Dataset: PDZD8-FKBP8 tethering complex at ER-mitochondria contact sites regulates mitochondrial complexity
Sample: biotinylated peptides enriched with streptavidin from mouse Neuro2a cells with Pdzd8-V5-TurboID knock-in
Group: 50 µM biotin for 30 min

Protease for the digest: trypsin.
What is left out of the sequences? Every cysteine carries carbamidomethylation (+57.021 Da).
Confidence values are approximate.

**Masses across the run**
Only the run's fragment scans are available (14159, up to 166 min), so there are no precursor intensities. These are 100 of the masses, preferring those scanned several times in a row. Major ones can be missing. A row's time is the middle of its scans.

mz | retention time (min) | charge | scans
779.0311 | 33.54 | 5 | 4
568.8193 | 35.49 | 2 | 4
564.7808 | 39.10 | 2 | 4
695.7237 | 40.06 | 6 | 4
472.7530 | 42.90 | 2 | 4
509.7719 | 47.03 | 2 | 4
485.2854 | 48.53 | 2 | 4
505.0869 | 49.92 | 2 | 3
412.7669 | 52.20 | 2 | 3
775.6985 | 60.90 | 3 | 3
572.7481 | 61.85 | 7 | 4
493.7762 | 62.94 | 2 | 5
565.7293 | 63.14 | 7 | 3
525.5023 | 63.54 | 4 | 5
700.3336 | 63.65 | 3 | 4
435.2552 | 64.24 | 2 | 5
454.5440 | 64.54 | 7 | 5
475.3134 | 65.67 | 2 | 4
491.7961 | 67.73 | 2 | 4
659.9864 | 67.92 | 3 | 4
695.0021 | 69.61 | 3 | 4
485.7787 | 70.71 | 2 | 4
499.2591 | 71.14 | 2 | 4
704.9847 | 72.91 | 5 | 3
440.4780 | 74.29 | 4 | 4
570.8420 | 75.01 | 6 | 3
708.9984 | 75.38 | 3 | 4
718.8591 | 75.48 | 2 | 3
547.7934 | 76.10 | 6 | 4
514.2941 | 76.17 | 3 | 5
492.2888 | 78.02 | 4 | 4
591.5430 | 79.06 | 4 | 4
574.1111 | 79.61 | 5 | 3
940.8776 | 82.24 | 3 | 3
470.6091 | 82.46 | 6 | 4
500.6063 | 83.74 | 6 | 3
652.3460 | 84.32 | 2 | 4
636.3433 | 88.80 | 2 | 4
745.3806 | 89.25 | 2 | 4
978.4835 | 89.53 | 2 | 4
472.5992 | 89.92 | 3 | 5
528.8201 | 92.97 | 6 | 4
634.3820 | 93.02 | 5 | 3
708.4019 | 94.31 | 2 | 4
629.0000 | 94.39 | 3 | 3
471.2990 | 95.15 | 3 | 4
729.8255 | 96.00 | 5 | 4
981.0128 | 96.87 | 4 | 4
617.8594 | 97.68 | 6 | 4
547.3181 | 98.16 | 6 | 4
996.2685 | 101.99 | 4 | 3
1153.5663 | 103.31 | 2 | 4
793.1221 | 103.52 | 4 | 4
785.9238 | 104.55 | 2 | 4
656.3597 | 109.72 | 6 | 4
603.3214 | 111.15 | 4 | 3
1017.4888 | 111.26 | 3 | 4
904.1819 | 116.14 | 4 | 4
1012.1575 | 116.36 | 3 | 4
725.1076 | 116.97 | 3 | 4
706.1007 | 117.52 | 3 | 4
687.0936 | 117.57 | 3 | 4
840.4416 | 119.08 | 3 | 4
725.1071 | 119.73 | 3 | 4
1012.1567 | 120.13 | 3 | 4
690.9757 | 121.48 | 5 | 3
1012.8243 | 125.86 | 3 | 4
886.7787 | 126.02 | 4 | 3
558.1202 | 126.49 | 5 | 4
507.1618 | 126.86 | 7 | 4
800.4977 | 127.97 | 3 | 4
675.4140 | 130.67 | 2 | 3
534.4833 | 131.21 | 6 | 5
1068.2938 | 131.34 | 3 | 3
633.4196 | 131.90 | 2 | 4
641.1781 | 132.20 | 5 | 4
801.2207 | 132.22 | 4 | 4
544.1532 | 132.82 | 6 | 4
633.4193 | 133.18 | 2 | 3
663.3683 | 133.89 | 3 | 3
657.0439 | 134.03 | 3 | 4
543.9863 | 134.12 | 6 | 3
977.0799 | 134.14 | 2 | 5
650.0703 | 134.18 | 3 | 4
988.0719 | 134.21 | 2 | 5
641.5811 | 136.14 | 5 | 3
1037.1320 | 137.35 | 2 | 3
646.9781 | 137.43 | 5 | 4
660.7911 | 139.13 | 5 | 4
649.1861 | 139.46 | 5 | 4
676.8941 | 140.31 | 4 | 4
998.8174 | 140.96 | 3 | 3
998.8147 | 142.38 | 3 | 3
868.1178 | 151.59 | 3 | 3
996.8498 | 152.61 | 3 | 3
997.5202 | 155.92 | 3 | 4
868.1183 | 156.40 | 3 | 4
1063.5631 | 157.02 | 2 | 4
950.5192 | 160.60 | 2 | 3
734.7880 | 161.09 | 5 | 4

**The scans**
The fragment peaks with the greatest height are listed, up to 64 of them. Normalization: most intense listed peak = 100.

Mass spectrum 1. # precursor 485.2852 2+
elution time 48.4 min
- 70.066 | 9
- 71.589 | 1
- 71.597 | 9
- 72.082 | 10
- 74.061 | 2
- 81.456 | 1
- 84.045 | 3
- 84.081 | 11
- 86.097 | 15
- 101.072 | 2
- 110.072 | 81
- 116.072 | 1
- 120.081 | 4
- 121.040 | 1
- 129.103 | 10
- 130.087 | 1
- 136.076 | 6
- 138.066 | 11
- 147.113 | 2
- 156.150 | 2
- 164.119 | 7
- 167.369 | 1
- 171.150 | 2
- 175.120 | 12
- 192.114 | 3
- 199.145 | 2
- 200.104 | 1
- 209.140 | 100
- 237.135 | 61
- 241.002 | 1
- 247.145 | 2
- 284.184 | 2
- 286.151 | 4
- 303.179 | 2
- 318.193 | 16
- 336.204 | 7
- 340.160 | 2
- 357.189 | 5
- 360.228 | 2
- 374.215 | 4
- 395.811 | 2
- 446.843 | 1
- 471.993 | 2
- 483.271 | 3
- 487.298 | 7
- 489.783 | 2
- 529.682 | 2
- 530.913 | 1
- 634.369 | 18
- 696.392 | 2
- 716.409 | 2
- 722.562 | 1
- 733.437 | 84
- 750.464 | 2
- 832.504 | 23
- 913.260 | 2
Peak assignments:
175.120,y1 +R
303.179,y2 +Q
374.215,y3 +A
487.298,y4 +I
634.369,y5 +F
733.437,y6 +V
832.504,y7 +V
237.135,b2 +HV
336.204,b3 +V
483.271,b4 +F
286.151,y2-NH3
357.189,y3-NH3
716.409,y6-NH3
318.193,b3-H2O
209.140,a2
171.150,int(VV-CO)
199.145,int(VV)
200.104,int(AQ)
247.145,int(VF)
360.228,int(VFI)
72.082,immonium V
84.045,immonium Q-NH3
86.097,immonium L/I
101.072,immonium Q
110.072,immonium H
120.081,immonium F
Matches: {"HVVFIAQR": "almost certain, 99%"}

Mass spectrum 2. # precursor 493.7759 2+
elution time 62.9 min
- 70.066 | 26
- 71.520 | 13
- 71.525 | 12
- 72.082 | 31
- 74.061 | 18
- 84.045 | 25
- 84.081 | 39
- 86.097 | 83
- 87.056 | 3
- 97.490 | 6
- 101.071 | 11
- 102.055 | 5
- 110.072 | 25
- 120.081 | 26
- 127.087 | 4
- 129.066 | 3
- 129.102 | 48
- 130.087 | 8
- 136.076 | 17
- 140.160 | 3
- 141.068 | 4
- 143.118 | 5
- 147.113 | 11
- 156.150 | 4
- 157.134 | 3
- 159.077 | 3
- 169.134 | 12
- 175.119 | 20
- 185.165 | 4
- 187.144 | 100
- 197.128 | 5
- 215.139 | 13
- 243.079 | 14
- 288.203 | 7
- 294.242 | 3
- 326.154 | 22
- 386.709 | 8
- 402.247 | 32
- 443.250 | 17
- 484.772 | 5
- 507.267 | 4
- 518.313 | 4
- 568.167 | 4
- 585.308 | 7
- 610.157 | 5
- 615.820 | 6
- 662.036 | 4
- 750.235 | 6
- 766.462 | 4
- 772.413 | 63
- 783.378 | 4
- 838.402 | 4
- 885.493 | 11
Peak assignments:
175.119,y1 +R
288.203,y2 +L
772.413,y6
386.709,y6 2+
885.493,y7 +L
443.250,y7 2+
215.139,b2 +TL
197.128,b2-H2O
74.061,a1
187.144,a2
484.772,precursor-H2O 2+
70.066,immonium P
86.097,immonium L/I
87.056,immonium N
Matches: {"TLNPSWLR": "highly likely, 85%"}

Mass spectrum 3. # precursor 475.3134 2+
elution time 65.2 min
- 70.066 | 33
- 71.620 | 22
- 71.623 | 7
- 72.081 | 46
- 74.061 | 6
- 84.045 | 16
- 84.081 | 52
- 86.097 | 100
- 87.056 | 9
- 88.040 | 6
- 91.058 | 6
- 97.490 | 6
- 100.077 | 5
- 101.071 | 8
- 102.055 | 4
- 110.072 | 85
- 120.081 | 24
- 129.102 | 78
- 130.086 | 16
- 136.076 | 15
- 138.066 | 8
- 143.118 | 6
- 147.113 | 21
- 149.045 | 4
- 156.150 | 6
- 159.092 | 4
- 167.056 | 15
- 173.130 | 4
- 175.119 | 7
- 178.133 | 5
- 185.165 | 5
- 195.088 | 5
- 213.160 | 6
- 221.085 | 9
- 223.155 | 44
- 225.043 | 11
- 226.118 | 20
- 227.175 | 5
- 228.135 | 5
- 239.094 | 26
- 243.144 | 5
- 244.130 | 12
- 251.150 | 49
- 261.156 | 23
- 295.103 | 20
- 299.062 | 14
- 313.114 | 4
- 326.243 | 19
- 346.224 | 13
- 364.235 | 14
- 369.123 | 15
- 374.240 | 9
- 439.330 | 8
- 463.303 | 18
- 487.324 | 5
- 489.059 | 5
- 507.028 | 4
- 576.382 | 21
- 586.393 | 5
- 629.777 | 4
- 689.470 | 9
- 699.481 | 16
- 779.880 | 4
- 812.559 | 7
Peak assignments:
147.113,y1 +K
261.156,y2 +N
374.240,y3 +I
487.324,y4 +L
586.393,y5 +V
699.481,y6 +I
812.559,y7 +L
251.150,b2 +HL
364.235,b3 +I
463.303,b4 +V
576.382,b5 +L
689.470,b6 +I
129.102,y1-H2O
130.086,y1-NH3
243.144,y2-H2O
244.130,y2-NH3
346.224,b3-H2O
223.155,a2
185.165,int(IV-CO)
213.160,int(IV)
227.175,int(LI)
228.135,int(IN)
326.243,int(LIV)
439.330,int(LIVL)
72.081,immonium V
84.081,immonium K-NH3
86.097,immonium L/I
87.056,immonium N
110.072,immonium H
Matches: {"HLIVLINK": "almost certain, 99%"}

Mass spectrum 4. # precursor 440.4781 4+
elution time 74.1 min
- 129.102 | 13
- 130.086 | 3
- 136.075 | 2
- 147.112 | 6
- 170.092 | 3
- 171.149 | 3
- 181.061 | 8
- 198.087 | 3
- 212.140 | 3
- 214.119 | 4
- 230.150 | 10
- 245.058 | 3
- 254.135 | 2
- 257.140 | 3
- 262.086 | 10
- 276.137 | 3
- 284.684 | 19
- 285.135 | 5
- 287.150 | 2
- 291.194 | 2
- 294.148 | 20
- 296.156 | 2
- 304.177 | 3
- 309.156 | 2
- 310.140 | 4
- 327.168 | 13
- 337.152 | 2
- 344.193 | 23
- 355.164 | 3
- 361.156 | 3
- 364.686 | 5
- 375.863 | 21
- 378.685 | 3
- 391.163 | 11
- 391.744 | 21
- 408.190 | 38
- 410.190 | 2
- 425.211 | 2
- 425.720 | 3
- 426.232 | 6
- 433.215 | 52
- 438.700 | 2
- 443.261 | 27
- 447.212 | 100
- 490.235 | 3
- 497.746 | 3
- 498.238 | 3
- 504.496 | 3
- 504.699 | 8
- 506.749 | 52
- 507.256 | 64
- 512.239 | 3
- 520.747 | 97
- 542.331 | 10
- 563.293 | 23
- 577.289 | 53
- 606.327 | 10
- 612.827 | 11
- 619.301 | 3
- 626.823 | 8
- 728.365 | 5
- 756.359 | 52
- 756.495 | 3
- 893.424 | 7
Peak assignments:
147.112,y1 +K
294.148,y2 +M(+15.99)
408.190,y3 +N
507.256,y4 +V
254.135,y4 2+
606.327,y5 +V
728.365,y11 2+
364.686,y11 4+
304.177,b2 +FR
433.215,b3 +E
619.301,b4 +W
756.359,b5 +H
378.685,b5 2+
893.424,b6 +H
447.212,b6 2+
520.747,b7 2+ +F
577.289,b8 2+ +L
626.823,b9 2+ +V
129.102,y1-H2O
130.086,y1-NH3
230.150,y2-CH4SO
276.137,y2-H2O
344.193,y3-CH4SO
391.163,y3-NH3
443.261,y4-CH4SO
490.235,y4-NH3
542.331,y5-CH4SO
287.150,b2-NH3
438.700,b6-NH3 2+
512.239,b7-NH3 2+
214.119,int(VN)
257.140,int(HF-CO)
262.086,int(NM(+15.99))
285.135,int(HF)
361.156,int(VNM(+15.99))
Matches: {"FREWHHFLVVNM(+15.99)K": "almost certain, 99%"}

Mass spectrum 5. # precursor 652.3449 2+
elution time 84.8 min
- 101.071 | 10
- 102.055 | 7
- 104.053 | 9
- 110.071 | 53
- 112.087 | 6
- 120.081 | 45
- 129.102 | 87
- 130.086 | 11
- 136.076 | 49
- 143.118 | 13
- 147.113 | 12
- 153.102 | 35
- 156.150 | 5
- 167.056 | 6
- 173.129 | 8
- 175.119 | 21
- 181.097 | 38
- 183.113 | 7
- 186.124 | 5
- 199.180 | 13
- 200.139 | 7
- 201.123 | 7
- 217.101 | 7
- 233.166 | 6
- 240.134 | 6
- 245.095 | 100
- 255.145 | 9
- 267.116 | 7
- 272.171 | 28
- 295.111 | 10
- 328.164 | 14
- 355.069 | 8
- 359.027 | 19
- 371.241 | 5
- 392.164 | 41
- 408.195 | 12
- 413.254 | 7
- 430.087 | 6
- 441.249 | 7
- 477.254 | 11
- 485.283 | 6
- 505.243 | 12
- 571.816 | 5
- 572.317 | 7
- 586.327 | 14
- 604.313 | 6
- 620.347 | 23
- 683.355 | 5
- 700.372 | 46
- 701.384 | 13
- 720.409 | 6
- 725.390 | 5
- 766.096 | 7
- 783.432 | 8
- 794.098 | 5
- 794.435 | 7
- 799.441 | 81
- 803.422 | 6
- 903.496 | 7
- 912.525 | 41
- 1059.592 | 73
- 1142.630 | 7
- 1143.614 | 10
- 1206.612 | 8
Peak assignments:
175.119,y1 +R
272.171,y2 +P
371.241,y3 +V
485.283,y4 +N
586.327,y5 +T
700.372,y6 +N
799.441,y7 +V
912.525,y8 +I
1059.592,y9 +F
245.095,b2 +PM(+15.99)
392.164,b3 +F
505.243,b4 +I
604.313,b5 +V
255.145,y2-NH3
1142.630,y10-CH4SO
181.097,b2-CH4SO
328.164,b3-CH4SO
441.249,b4-CH4SO
217.101,a2
477.254,a4
620.347,precursor-CH4SO 2+
267.116,int(M(+15.99)F-CO)
295.111,int(M(+15.99)F)
408.195,int(M(+15.99)FI)
104.053,immonium M
112.087,immonium R-NH3
120.081,immonium F
Matches: {"PM(+15.99)FIVNTNVPR": "almost certain, 98%"}

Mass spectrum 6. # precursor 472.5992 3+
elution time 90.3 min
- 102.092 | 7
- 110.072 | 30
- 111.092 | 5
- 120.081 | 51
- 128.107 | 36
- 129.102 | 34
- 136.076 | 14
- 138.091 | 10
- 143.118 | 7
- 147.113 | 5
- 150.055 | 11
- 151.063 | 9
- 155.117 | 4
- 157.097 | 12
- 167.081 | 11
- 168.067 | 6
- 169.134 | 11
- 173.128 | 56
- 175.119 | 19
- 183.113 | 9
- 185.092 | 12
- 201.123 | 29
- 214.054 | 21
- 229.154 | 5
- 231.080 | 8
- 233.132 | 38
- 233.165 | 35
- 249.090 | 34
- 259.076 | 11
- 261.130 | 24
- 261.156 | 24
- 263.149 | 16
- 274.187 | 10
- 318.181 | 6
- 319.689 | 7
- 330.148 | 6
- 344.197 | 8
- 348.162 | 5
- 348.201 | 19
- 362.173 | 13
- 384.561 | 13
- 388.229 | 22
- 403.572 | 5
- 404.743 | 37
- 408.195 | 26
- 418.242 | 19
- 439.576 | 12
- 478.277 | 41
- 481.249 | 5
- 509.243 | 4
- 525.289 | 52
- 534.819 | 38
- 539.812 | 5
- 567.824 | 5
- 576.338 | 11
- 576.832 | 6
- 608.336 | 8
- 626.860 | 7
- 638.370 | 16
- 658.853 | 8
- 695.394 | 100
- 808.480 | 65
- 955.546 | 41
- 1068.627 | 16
Peak assignments:
175.119,y1 +R
274.187,y2 +V
388.229,y3 +N
525.289,y4 +H
263.149,y4 2+
638.370,y5 +L
319.689,y5 2+
695.394,y6 +G
348.201,y6 2+
808.480,y7 +L
404.743,y7 2+
955.546,y8 +F
478.277,y8 2+
1068.627,y9 +L
534.819,y9 2+
608.336,y10 2+ +M(+15.99)
439.576,y11 3+ +T
201.123,b2 +VT
348.162,b3 +M(+15.99)
576.338,y10-CH4SO 2+
183.113,b2-H2O
330.148,b3-H2O
173.128,a2
231.080,int(TM(+15.99)-H2O)
249.090,int(TM(+15.99))
318.181,int(FLG)
362.173,int(TM(+15.99)L)
408.195,int(M(+15.99)LF)
509.243,int(TM(+15.99)LF)
110.072,immonium H
120.081,immonium F
Matches: {"VTM(+15.99)LFLGLHNVR": "almost certain, 99%"}

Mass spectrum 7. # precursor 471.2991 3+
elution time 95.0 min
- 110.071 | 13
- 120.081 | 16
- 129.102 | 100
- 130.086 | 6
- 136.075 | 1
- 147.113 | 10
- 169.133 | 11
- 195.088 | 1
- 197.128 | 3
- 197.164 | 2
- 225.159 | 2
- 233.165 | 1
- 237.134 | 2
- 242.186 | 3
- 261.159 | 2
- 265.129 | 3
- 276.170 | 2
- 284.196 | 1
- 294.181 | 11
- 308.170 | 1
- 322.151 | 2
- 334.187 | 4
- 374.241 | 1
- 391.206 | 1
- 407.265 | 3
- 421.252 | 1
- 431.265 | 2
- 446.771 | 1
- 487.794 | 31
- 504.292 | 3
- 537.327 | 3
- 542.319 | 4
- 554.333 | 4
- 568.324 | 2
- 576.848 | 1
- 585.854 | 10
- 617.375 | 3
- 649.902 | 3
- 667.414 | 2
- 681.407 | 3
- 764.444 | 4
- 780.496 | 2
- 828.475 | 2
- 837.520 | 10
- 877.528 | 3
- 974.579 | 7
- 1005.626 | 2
Peak assignments:
147.113,y1 +K
294.181,y2 +F
407.265,y3 +L
554.333,y4 +F
667.414,y5 +I
780.496,y6 +L
837.520,y7 +G
974.579,y8 +H
487.794,y8 2+
537.327,y9 2+ +V
585.854,y10 2+ +P
649.902,y11 2+ +K
242.186,b2 +LK
1005.626,b9
129.102,y1-H2O
130.086,y1-NH3
276.170,y2-H2O
225.159,b2-NH3
169.133,int(PV-CO)
195.088,int(HG)
197.128,int(PV)
233.165,int(IF-CO)
237.134,int(VH)
261.159,int(IF)
284.196,int(GLI)
308.170,int(HGL)
334.187,int(PVH)
374.241,int(LIF)
391.206,int(PVHG)
421.252,int(HGLI)
431.265,int(GLIF)
504.292,int(PVHGL)
617.375,int(PVHGLI)
110.071,immonium H
120.081,immonium F
Matches: {"LKPVHGLIFLFK": "almost certain, 99%"}

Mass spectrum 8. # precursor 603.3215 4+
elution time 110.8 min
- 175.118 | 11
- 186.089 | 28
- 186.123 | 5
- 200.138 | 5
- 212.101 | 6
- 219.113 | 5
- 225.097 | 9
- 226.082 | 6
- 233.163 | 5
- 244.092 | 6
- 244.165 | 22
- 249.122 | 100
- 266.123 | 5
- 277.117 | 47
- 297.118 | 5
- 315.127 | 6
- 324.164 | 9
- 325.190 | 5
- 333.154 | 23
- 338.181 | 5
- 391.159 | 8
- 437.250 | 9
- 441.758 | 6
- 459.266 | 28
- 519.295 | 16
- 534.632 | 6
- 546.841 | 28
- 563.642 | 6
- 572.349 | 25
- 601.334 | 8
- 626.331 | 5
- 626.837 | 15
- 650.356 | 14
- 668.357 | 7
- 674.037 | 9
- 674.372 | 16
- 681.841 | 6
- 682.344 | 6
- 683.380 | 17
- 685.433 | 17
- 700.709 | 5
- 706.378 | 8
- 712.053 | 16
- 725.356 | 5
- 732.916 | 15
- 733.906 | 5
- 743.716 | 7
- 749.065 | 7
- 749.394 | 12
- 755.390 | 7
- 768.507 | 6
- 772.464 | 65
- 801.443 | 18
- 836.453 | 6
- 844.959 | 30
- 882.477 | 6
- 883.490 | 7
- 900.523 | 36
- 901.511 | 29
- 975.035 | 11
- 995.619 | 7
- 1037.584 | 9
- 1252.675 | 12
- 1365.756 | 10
Peak assignments:
175.118,y1 +R
459.266,y4 +GNI
572.349,y5 +L
685.433,y6 +L
772.464,y7 +S
900.523,y8 +Q
1037.584,y9 +H
519.295,y9 2+
1252.675,y11 +SQ
626.837,y11 2+
1365.756,y12 +I
683.380,y12 2+
732.916,y13 2+ +V
801.443,y14 2+ +H
534.632,y14 3+
844.959,y15 2+ +S
563.642,y15 3+
601.334,y16 3+ +L
975.035,y17 2+ +F
650.356,y17 3+
674.037,y18 3+ +A
712.053,y19 3+ +N
277.117,b2 +FE
391.159,b3 +N
883.490,y8-NH3
441.758,y8-H2O 2+
674.372,y12-H2O 2+
836.453,y15-NH3 2+
249.122,a2
219.113,int(AF)
225.097,int(SH)
226.082,int(EN-H2O)
244.092,int(EN)
266.123,int(QH)
297.118,int(ENA-H2O)
315.127,int(ENA)
324.164,int(SHV)
333.154,int(NAF)
338.181,int(LSH)
437.250,int(LSHV)
Matches: {"FENAFLSHVISQHQSLLGNIR": "almost certain, 99%"}

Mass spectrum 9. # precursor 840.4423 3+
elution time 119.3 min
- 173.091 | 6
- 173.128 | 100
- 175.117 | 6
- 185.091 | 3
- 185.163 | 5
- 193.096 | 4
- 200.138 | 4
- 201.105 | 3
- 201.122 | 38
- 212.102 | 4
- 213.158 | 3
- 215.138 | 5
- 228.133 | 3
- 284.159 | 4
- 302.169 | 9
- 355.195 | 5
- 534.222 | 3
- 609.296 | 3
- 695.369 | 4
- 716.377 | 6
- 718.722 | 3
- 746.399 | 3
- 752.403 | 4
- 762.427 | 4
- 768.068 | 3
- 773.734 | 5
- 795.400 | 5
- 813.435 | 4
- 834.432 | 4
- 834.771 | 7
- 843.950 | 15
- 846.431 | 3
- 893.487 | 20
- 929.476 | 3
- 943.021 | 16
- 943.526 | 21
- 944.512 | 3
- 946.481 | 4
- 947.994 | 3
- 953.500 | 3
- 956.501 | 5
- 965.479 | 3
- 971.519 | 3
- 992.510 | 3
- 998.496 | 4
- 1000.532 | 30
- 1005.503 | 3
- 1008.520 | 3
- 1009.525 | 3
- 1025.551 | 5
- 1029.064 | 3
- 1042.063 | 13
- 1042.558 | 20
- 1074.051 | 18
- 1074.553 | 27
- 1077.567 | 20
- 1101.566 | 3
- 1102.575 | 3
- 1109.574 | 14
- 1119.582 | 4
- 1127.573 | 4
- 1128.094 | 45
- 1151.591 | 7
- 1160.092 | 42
Peak assignments:
762.427,y14 2+
843.950,y15 2+ +Y
893.487,y16 2+ +V
943.021,y17 2+ +V
1000.532,y18 2+ +D
1074.051,y19 2+ +M(+15.99)
1109.574,y20 2+ +A
1160.092,y21 2+ +T
773.734,y21 3+
201.122,b2 +TV
302.169,b3 +T
1077.567,y20-CH4SO 2+
1128.094,y21-CH4SO 2+
284.159,b3-H2O
355.195,b4-H2O
173.128,a2
834.432,precursor-H2O 3+
173.091,int(TA)
215.138,int(TL)
834.771,precursor-H2O 3+ 13C
943.526,y17 2+ 13C
1074.553,y19 2+ 13C
Matches: {"TVTAM(+15.99)DVVYALKRQGRTLYGFGG": "highly likely, 90%"}

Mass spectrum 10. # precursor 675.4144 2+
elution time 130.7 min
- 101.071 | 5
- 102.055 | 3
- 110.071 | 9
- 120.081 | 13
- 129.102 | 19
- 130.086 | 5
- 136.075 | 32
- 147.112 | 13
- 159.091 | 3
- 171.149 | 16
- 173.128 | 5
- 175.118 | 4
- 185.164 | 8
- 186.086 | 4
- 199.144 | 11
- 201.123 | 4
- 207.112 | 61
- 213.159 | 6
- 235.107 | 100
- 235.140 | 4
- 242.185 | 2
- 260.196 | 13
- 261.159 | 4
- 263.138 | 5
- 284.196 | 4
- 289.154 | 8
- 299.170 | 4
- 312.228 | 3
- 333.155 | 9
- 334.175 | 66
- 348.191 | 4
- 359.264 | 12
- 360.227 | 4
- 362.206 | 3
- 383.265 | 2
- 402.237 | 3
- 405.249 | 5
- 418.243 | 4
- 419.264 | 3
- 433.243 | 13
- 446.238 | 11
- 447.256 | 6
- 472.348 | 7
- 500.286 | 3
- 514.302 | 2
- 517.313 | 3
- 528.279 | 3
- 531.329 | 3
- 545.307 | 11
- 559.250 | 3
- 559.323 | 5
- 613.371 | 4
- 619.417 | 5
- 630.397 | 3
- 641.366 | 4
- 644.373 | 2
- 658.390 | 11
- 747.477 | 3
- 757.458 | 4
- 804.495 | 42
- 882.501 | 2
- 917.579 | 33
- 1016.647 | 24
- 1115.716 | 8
Peak assignments:
147.112,y1 +K
260.196,y2 +L
359.264,y3 +V
472.348,y4 +L
619.417,y5 +F
747.477,y6 +Q
804.495,y7 +G
917.579,y8 +L
1016.647,y9 +V
1115.716,y10 +V
235.107,b2 +AY
334.175,b3 +V
433.243,b4 +V
129.102,y1-H2O
130.086,y1-NH3
242.185,y2-H2O
207.112,a2
405.249,a4
171.149,int(VV-CO)
185.164,int(VL-CO)
186.086,int(GQ)
199.144,int(VV)
213.159,int(VL)
261.159,int(FL)
263.138,int(YV)
299.170,int(LGQ)
312.228,int(VVL)
333.155,int(GQF)
360.227,int(FLV)
362.206,int(YVV)
446.238,int(LGQF)
101.071,immonium Q
120.081,immonium F
136.075,immonium Y
Matches: {"AYVVLGQFLVLK": "almost certain, 99%"}

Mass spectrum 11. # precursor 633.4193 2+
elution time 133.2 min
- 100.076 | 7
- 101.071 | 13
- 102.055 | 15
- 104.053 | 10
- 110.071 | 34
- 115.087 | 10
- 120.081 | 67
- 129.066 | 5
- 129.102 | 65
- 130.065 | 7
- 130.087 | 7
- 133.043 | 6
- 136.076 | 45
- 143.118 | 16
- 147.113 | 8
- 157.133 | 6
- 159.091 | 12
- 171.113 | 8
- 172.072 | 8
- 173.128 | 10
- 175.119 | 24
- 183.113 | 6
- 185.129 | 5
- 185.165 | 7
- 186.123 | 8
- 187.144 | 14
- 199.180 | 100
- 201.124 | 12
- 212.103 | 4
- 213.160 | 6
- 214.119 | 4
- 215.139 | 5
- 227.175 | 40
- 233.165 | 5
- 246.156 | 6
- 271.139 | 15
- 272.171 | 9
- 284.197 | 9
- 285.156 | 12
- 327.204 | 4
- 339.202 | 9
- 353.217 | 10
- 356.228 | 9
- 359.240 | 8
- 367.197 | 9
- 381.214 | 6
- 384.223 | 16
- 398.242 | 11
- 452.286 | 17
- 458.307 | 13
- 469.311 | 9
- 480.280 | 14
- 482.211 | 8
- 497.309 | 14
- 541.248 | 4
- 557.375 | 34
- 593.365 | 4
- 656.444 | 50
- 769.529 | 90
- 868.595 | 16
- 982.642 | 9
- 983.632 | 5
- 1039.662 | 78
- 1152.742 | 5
Peak assignments:
175.119,y1 +R
246.156,y2 +A
359.240,y3 +L
458.307,y4 +V
557.375,y5 +V
656.444,y6 +V
769.529,y7 +L
868.595,y8 +V
982.642,y9 +N
1039.662,y10 +G
1152.742,y11 +L
227.175,b2 +LL
284.197,b3 +G
398.242,b4 +N
497.309,b5 +V
381.214,b4-NH3
480.280,b5-NH3
593.365,b6-NH3
199.180,a2
469.311,a5
143.118,int(LG-CO)
157.133,int(LA-CO)
171.113,int(LG)
172.072,int(GN)
185.129,int(LA)
185.165,int(VL-CO)
186.123,int(NV-CO)
213.160,int(VL)
214.119,int(NV)
271.139,int(GNV)
285.156,int(LGN)
327.204,int(NVL)
384.223,int(LGNV)
Matches: {"LLGNVLVVVLAR": "almost certain, 99%"}

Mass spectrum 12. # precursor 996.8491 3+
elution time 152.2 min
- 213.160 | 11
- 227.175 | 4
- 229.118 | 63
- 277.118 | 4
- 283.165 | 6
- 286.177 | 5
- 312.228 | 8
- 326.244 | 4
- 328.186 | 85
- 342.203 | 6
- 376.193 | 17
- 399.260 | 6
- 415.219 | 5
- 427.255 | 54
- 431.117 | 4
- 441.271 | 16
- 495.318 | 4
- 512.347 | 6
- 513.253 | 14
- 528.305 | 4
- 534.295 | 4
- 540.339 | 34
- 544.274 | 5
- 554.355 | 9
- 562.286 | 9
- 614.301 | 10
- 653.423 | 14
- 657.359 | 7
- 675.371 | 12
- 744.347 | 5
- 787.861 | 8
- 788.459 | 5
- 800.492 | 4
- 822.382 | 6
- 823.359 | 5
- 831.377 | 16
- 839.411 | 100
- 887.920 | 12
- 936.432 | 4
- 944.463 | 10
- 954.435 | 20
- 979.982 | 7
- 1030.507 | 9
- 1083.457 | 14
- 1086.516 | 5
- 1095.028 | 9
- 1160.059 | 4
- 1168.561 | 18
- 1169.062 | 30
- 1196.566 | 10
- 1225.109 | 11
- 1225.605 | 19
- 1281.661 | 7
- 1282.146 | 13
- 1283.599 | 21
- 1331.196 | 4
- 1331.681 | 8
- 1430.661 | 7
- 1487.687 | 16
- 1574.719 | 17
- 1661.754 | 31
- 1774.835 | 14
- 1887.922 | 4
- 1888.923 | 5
Peak assignments:
376.193,y3 +SNR
513.253,y4 +H
614.301,y5 +T
839.411,y7 +PQ
954.435,y8 +D
1196.566,y10 +LE
1283.599,y11 +S
1430.661,y12 +F
1487.687,y13 +G
744.347,y13 2+
1574.719,y14 +S
787.861,y14 2+
1661.754,y15 +S
831.377,y15 2+
1774.835,y16 +L
887.920,y16 2+
1887.922,y17 +L
944.463,y17 2+
979.982,y18 2+ +A
1030.507,y19 2+ +T
1095.028,y20 2+ +E
1168.561,y21 2+ +F
1225.109,y22 2+ +L
229.118,b2 +DL
328.186,b3 +V
427.255,b4 +V
540.339,b5 +L
653.423,b6 +L
800.492,b7 +F
822.382,y7-NH3
936.432,y8-H2O
1086.516,y20-NH3 2+
1160.059,y21-NH3 2+
399.260,a4
512.347,a5
213.160,int(LV)
227.175,int(LL)
277.118,int(FE)
286.177,int(TAL)
312.228,int(LVV)
326.244,int(VLL)
415.219,int(ETAL)
1169.062,y21 2+ 13C
1225.605,y22 2+ 13C
1888.923,y17 13C
Matches: {"DLVVLLFETALLSSGFSLEDPQTHSNR": "almost certain, 99%"}

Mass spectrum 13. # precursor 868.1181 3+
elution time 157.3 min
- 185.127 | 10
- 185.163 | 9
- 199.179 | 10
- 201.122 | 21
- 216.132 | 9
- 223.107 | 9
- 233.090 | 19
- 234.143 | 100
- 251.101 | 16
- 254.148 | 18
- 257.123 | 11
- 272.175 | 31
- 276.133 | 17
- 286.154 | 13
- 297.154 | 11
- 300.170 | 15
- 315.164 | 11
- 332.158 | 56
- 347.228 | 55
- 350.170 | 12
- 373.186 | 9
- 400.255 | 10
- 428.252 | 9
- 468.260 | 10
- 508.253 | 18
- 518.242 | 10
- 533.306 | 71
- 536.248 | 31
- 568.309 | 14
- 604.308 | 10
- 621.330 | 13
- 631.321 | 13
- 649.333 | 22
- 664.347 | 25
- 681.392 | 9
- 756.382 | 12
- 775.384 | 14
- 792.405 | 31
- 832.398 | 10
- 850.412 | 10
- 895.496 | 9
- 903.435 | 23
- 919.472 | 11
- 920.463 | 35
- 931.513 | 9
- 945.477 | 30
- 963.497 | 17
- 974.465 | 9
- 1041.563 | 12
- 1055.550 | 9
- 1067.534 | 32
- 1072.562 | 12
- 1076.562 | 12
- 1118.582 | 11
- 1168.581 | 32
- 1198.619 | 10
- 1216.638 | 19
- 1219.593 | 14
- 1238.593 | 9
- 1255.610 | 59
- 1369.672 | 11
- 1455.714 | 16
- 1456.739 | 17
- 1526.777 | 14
Peak assignments:
234.143,y2 +SK
347.228,y3 +I
533.306,y4 +W
664.347,y5 +M
792.405,y6 +Q
920.463,y7 +Q
1067.534,y8 +F
1168.581,y9 +T
1255.610,y10 +S
1455.714,y12 +SL
1526.777,y13 +A
251.101,b2 +YS
350.170,b3 +V
536.248,b4 +W
649.333,b5 +I
850.412,b8 +GGS
963.497,b9 +I
1076.562,b10 +L
216.132,y2-H2O
775.384,y6-NH3
903.435,y7-NH3
1238.593,y10-NH3
1118.582,y20-NH3 2+
233.090,b2-H2O
332.158,b3-H2O
518.242,b4-H2O
631.321,b5-H2O
832.398,b8-H2O
945.477,b9-H2O
1216.638,b12-H2O
223.107,a2
508.253,a4
185.127,int(LA)
201.122,int(SI)
257.123,int(QQ)
272.175,int(WI-CO)
276.133,int(FQ)
286.154,int(VW)
300.170,int(WI)
315.164,int(IGGS)
373.186,int(SVW)
Matches: {"YSVWIGGSILASLSTFQQMWISK": "almost certain, 99%"}

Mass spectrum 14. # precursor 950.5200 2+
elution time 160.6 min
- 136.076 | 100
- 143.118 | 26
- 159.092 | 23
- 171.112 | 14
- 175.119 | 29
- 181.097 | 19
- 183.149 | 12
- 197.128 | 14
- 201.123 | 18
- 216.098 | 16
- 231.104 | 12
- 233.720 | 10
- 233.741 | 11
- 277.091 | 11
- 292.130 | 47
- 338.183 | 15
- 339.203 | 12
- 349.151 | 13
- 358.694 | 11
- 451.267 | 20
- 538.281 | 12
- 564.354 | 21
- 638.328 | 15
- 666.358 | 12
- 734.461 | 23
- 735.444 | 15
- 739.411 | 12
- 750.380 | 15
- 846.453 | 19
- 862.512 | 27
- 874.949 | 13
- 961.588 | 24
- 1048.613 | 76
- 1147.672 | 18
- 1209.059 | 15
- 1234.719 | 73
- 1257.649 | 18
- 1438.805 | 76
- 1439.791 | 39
Peak assignments:
175.119,y1 +R
338.183,y2 +Y
451.267,y3 +I
564.354,y4 +I
734.461,y6 +GI
862.512,y7 +Q
961.588,y8 +V
1048.613,y9 +S
1147.672,y10 +V
1234.719,y11 +S
1438.805,y13 +GF
171.112,b2 +GL
143.118,a2
292.130,int(YQ)
349.151,int(YQG)
136.076,immonium Y
Matches: {"GLYQGFSVSVQGIIIYR": "almost certain, 99%"}

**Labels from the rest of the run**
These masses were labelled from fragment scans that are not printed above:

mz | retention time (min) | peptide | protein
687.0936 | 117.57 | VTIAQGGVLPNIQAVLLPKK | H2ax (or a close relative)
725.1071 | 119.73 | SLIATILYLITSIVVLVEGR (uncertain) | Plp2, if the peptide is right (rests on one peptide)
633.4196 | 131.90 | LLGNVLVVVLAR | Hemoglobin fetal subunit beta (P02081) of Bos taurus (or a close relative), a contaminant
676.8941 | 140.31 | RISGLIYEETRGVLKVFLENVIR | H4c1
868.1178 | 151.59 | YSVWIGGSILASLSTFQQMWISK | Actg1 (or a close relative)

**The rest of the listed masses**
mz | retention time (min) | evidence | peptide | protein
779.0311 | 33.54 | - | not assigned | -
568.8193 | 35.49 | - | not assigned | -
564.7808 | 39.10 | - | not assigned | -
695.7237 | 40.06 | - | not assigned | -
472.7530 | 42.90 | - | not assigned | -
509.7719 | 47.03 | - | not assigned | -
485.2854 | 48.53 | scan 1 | HVVFIAQR | Rps7
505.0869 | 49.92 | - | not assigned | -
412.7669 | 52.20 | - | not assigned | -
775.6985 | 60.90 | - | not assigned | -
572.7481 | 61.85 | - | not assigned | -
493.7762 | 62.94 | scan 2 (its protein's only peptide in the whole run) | TLNPSWLR | Abcb8 (rests on one peptide)
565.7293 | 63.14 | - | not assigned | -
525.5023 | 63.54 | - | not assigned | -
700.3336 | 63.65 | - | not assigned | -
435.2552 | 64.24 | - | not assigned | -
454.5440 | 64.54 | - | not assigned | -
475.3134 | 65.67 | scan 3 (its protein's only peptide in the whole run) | HLIVLINK | Gspt1 (rests on one peptide)
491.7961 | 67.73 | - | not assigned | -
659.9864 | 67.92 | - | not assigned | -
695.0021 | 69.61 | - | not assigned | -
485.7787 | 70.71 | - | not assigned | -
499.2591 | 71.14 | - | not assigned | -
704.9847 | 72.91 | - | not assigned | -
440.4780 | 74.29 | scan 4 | FREWHHFLVVNM(+15.99)K | Pebp1
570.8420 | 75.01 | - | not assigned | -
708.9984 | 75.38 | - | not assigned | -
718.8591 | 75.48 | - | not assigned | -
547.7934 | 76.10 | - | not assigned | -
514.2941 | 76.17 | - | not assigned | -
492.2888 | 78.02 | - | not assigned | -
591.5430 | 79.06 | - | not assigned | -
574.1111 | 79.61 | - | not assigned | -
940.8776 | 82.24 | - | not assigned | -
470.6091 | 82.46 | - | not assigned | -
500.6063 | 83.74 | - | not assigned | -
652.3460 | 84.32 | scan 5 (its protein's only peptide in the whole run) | PM(+15.99)FIVNTNVPR | Mif (rests on one peptide)
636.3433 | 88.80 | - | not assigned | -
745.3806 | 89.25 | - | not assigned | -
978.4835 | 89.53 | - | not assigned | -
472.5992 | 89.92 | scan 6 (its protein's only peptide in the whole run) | VTM(+15.99)LFLGLHNVR | Dars1 (rests on one peptide)
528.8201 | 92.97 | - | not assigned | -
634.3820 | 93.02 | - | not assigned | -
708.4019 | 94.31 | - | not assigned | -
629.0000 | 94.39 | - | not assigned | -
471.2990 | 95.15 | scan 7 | LKPVHGLIFLFK | Uchl5
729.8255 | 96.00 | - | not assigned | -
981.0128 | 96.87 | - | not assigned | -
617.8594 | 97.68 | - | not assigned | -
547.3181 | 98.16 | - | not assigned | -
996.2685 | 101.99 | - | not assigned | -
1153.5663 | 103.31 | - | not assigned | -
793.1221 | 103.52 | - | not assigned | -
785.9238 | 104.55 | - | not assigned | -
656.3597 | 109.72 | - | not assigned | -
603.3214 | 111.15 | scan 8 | FENAFLSHVISQHQSLLGNIR | Atp5f1a
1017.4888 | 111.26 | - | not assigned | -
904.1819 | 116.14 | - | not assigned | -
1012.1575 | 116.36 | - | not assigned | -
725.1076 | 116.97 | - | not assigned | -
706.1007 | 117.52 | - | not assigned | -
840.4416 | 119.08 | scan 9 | TVTAM(+15.99)DVVYALKRQGRTLYGFGG | H4c1
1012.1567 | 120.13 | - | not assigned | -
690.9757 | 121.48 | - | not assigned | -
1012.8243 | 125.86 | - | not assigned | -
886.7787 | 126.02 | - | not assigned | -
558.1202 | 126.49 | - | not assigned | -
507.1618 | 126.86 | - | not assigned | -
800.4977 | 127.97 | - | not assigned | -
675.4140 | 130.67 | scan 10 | AYVVLGQFLVLK | Banf1
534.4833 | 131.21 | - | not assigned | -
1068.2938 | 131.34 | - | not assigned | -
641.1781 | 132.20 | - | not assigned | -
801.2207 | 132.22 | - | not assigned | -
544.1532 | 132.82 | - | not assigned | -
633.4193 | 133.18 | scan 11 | LLGNVLVVVLAR | Hemoglobin fetal subunit beta (P02081) of Bos taurus (or a close relative), a contaminant
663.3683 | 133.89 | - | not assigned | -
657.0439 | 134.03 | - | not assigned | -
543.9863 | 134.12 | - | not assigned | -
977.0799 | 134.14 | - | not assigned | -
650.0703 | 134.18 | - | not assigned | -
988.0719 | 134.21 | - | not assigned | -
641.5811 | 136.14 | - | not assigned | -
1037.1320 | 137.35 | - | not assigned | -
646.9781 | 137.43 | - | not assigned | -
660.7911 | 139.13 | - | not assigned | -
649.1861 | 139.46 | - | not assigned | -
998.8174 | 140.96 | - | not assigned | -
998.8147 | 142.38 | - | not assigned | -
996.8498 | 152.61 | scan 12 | DLVVLLFETALLSSGFSLEDPQTHSNR | Hsp90ab1
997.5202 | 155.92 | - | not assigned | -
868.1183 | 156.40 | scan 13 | YSVWIGGSILASLSTFQQMWISK | Actg1 (or a close relative)
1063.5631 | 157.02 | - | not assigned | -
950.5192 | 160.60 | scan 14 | GLYQGFSVSVQGIIIYR | Slc25a4
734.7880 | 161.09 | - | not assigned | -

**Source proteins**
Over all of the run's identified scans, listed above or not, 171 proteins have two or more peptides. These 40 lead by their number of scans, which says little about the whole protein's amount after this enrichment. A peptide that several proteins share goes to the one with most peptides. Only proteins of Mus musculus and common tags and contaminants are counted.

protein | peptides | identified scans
Histone H2AX (H2ax, P27661) (or a close relative) | 20 | 153
Actin, cytoplasmic 2 (Actg1, P63260) (or a close relative) | 18 | 108
Elongation factor 1-alpha 1 (Eef1a1, P10126) | 15 | 69
Histone H4 (H4c1, P62806) | 17 | 45
ADP/ATP translocase 1 (Slc25a4, P48962) | 14 | 45
L-lactate dehydrogenase A chain (Ldha, P06151) | 17 | 38
Uncharacterized protein (Q8C2B1) | 13 | 22
Small ribosomal subunit protein uS2 (Rpsa, P14206) | 4 | 21
Heat shock protein HSP 90-beta (Hsp90ab1, P11499) | 10 | 19
Tubulin alpha-1B chain (Tuba1b, P05213) | 8 | 18
Ubiquitin-like modifier-activating enzyme 1 (Uba1, Q02053) | 7 | 17
Beta-actin-like protein 2 (Actbl2, Q8BFZ3) | 2 | 15
Myb-binding protein 1A (Mybbp1a, Q7TPV4) | 11 | 13
ADP/ATP translocase 2 (Slc25a5, P51881) | 6 | 13
Phosphatidylethanolamine-binding protein 1 (Pebp1, P70296) | 2 | 13
ATP synthase F(1) complex subunit alpha, mitochondrial (Atp5f1a, Q03265) | 8 | 12
Histone H2B type 1-C/E/G (H2bc4, Q6ZWY9) (or a close relative) | 7 | 12
Pyruvate kinase PKM (Pkm, P52480) | 5 | 12
Histone H3.2 (H3c2, P84228) | 9 | 11
Heterogeneous nuclear ribonucleoprotein A/B (Hnrnpab, Q99020) | 7 | 11
Elongation factor 1-gamma (Eef1g, Q9D8N0) | 7 | 11
Streptavidin (P22629, Streptomyces avidinii), a common contaminant | 7 | 11
Histone H2A type 2-A (Hist2h2aa1, Q6GSS7) (or a close relative) | 6 | 11
Myosin-9 (Myh9, Q8VDD5) | 2 | 11
GTP-binding nuclear protein Ran (Ran, P62827) | 5 | 9
Small ribosomal subunit protein eS7 (Rps7, P62082) | 3 | 9
Hemoglobin fetal subunit beta (P02081, Bos taurus), a common contaminant | 2 | 9
Elongation factor 2 (Eef2, P58252) | 7 | 8
Protein transport protein Sec61 subunit alpha isoform 2 (Sec61a2, Q9JLR1) | 6 | 8
Fructose-bisphosphate aldolase A (Aldoa, P05064) | 4 | 8
14-3-3 protein beta/alpha (Ywhab, Q9CQV8) (or a close relative) | 3 | 8
Ubiquitin carboxyl-terminal hydrolase isozyme L1 (Uchl1, Q9R0P9) | 3 | 8
ATP-dependent RNA helicase A (Dhx9, O70133) | 6 | 7
Glyceraldehyde-3-phosphate dehydrogenase (Gapdh, P16858) | 6 | 7
Glucose-6-phosphate isomerase (Gpi, P06745) | 5 | 7
Small ribosomal subunit protein uS8 (Rps15a, P62245) | 4 | 7
ATP synthase F(0) complex subunit a (Mtatp6, P00848) | 4 | 7
Protein arginine N-methyltransferase 1 (Prmt1, Q9JIF0) | 3 | 7
Small ribosomal subunit protein uS5 (Rps2, P25444) | 3 | 7
Tubulin beta-5 chain (Tubb5, P99024) | 3 | 7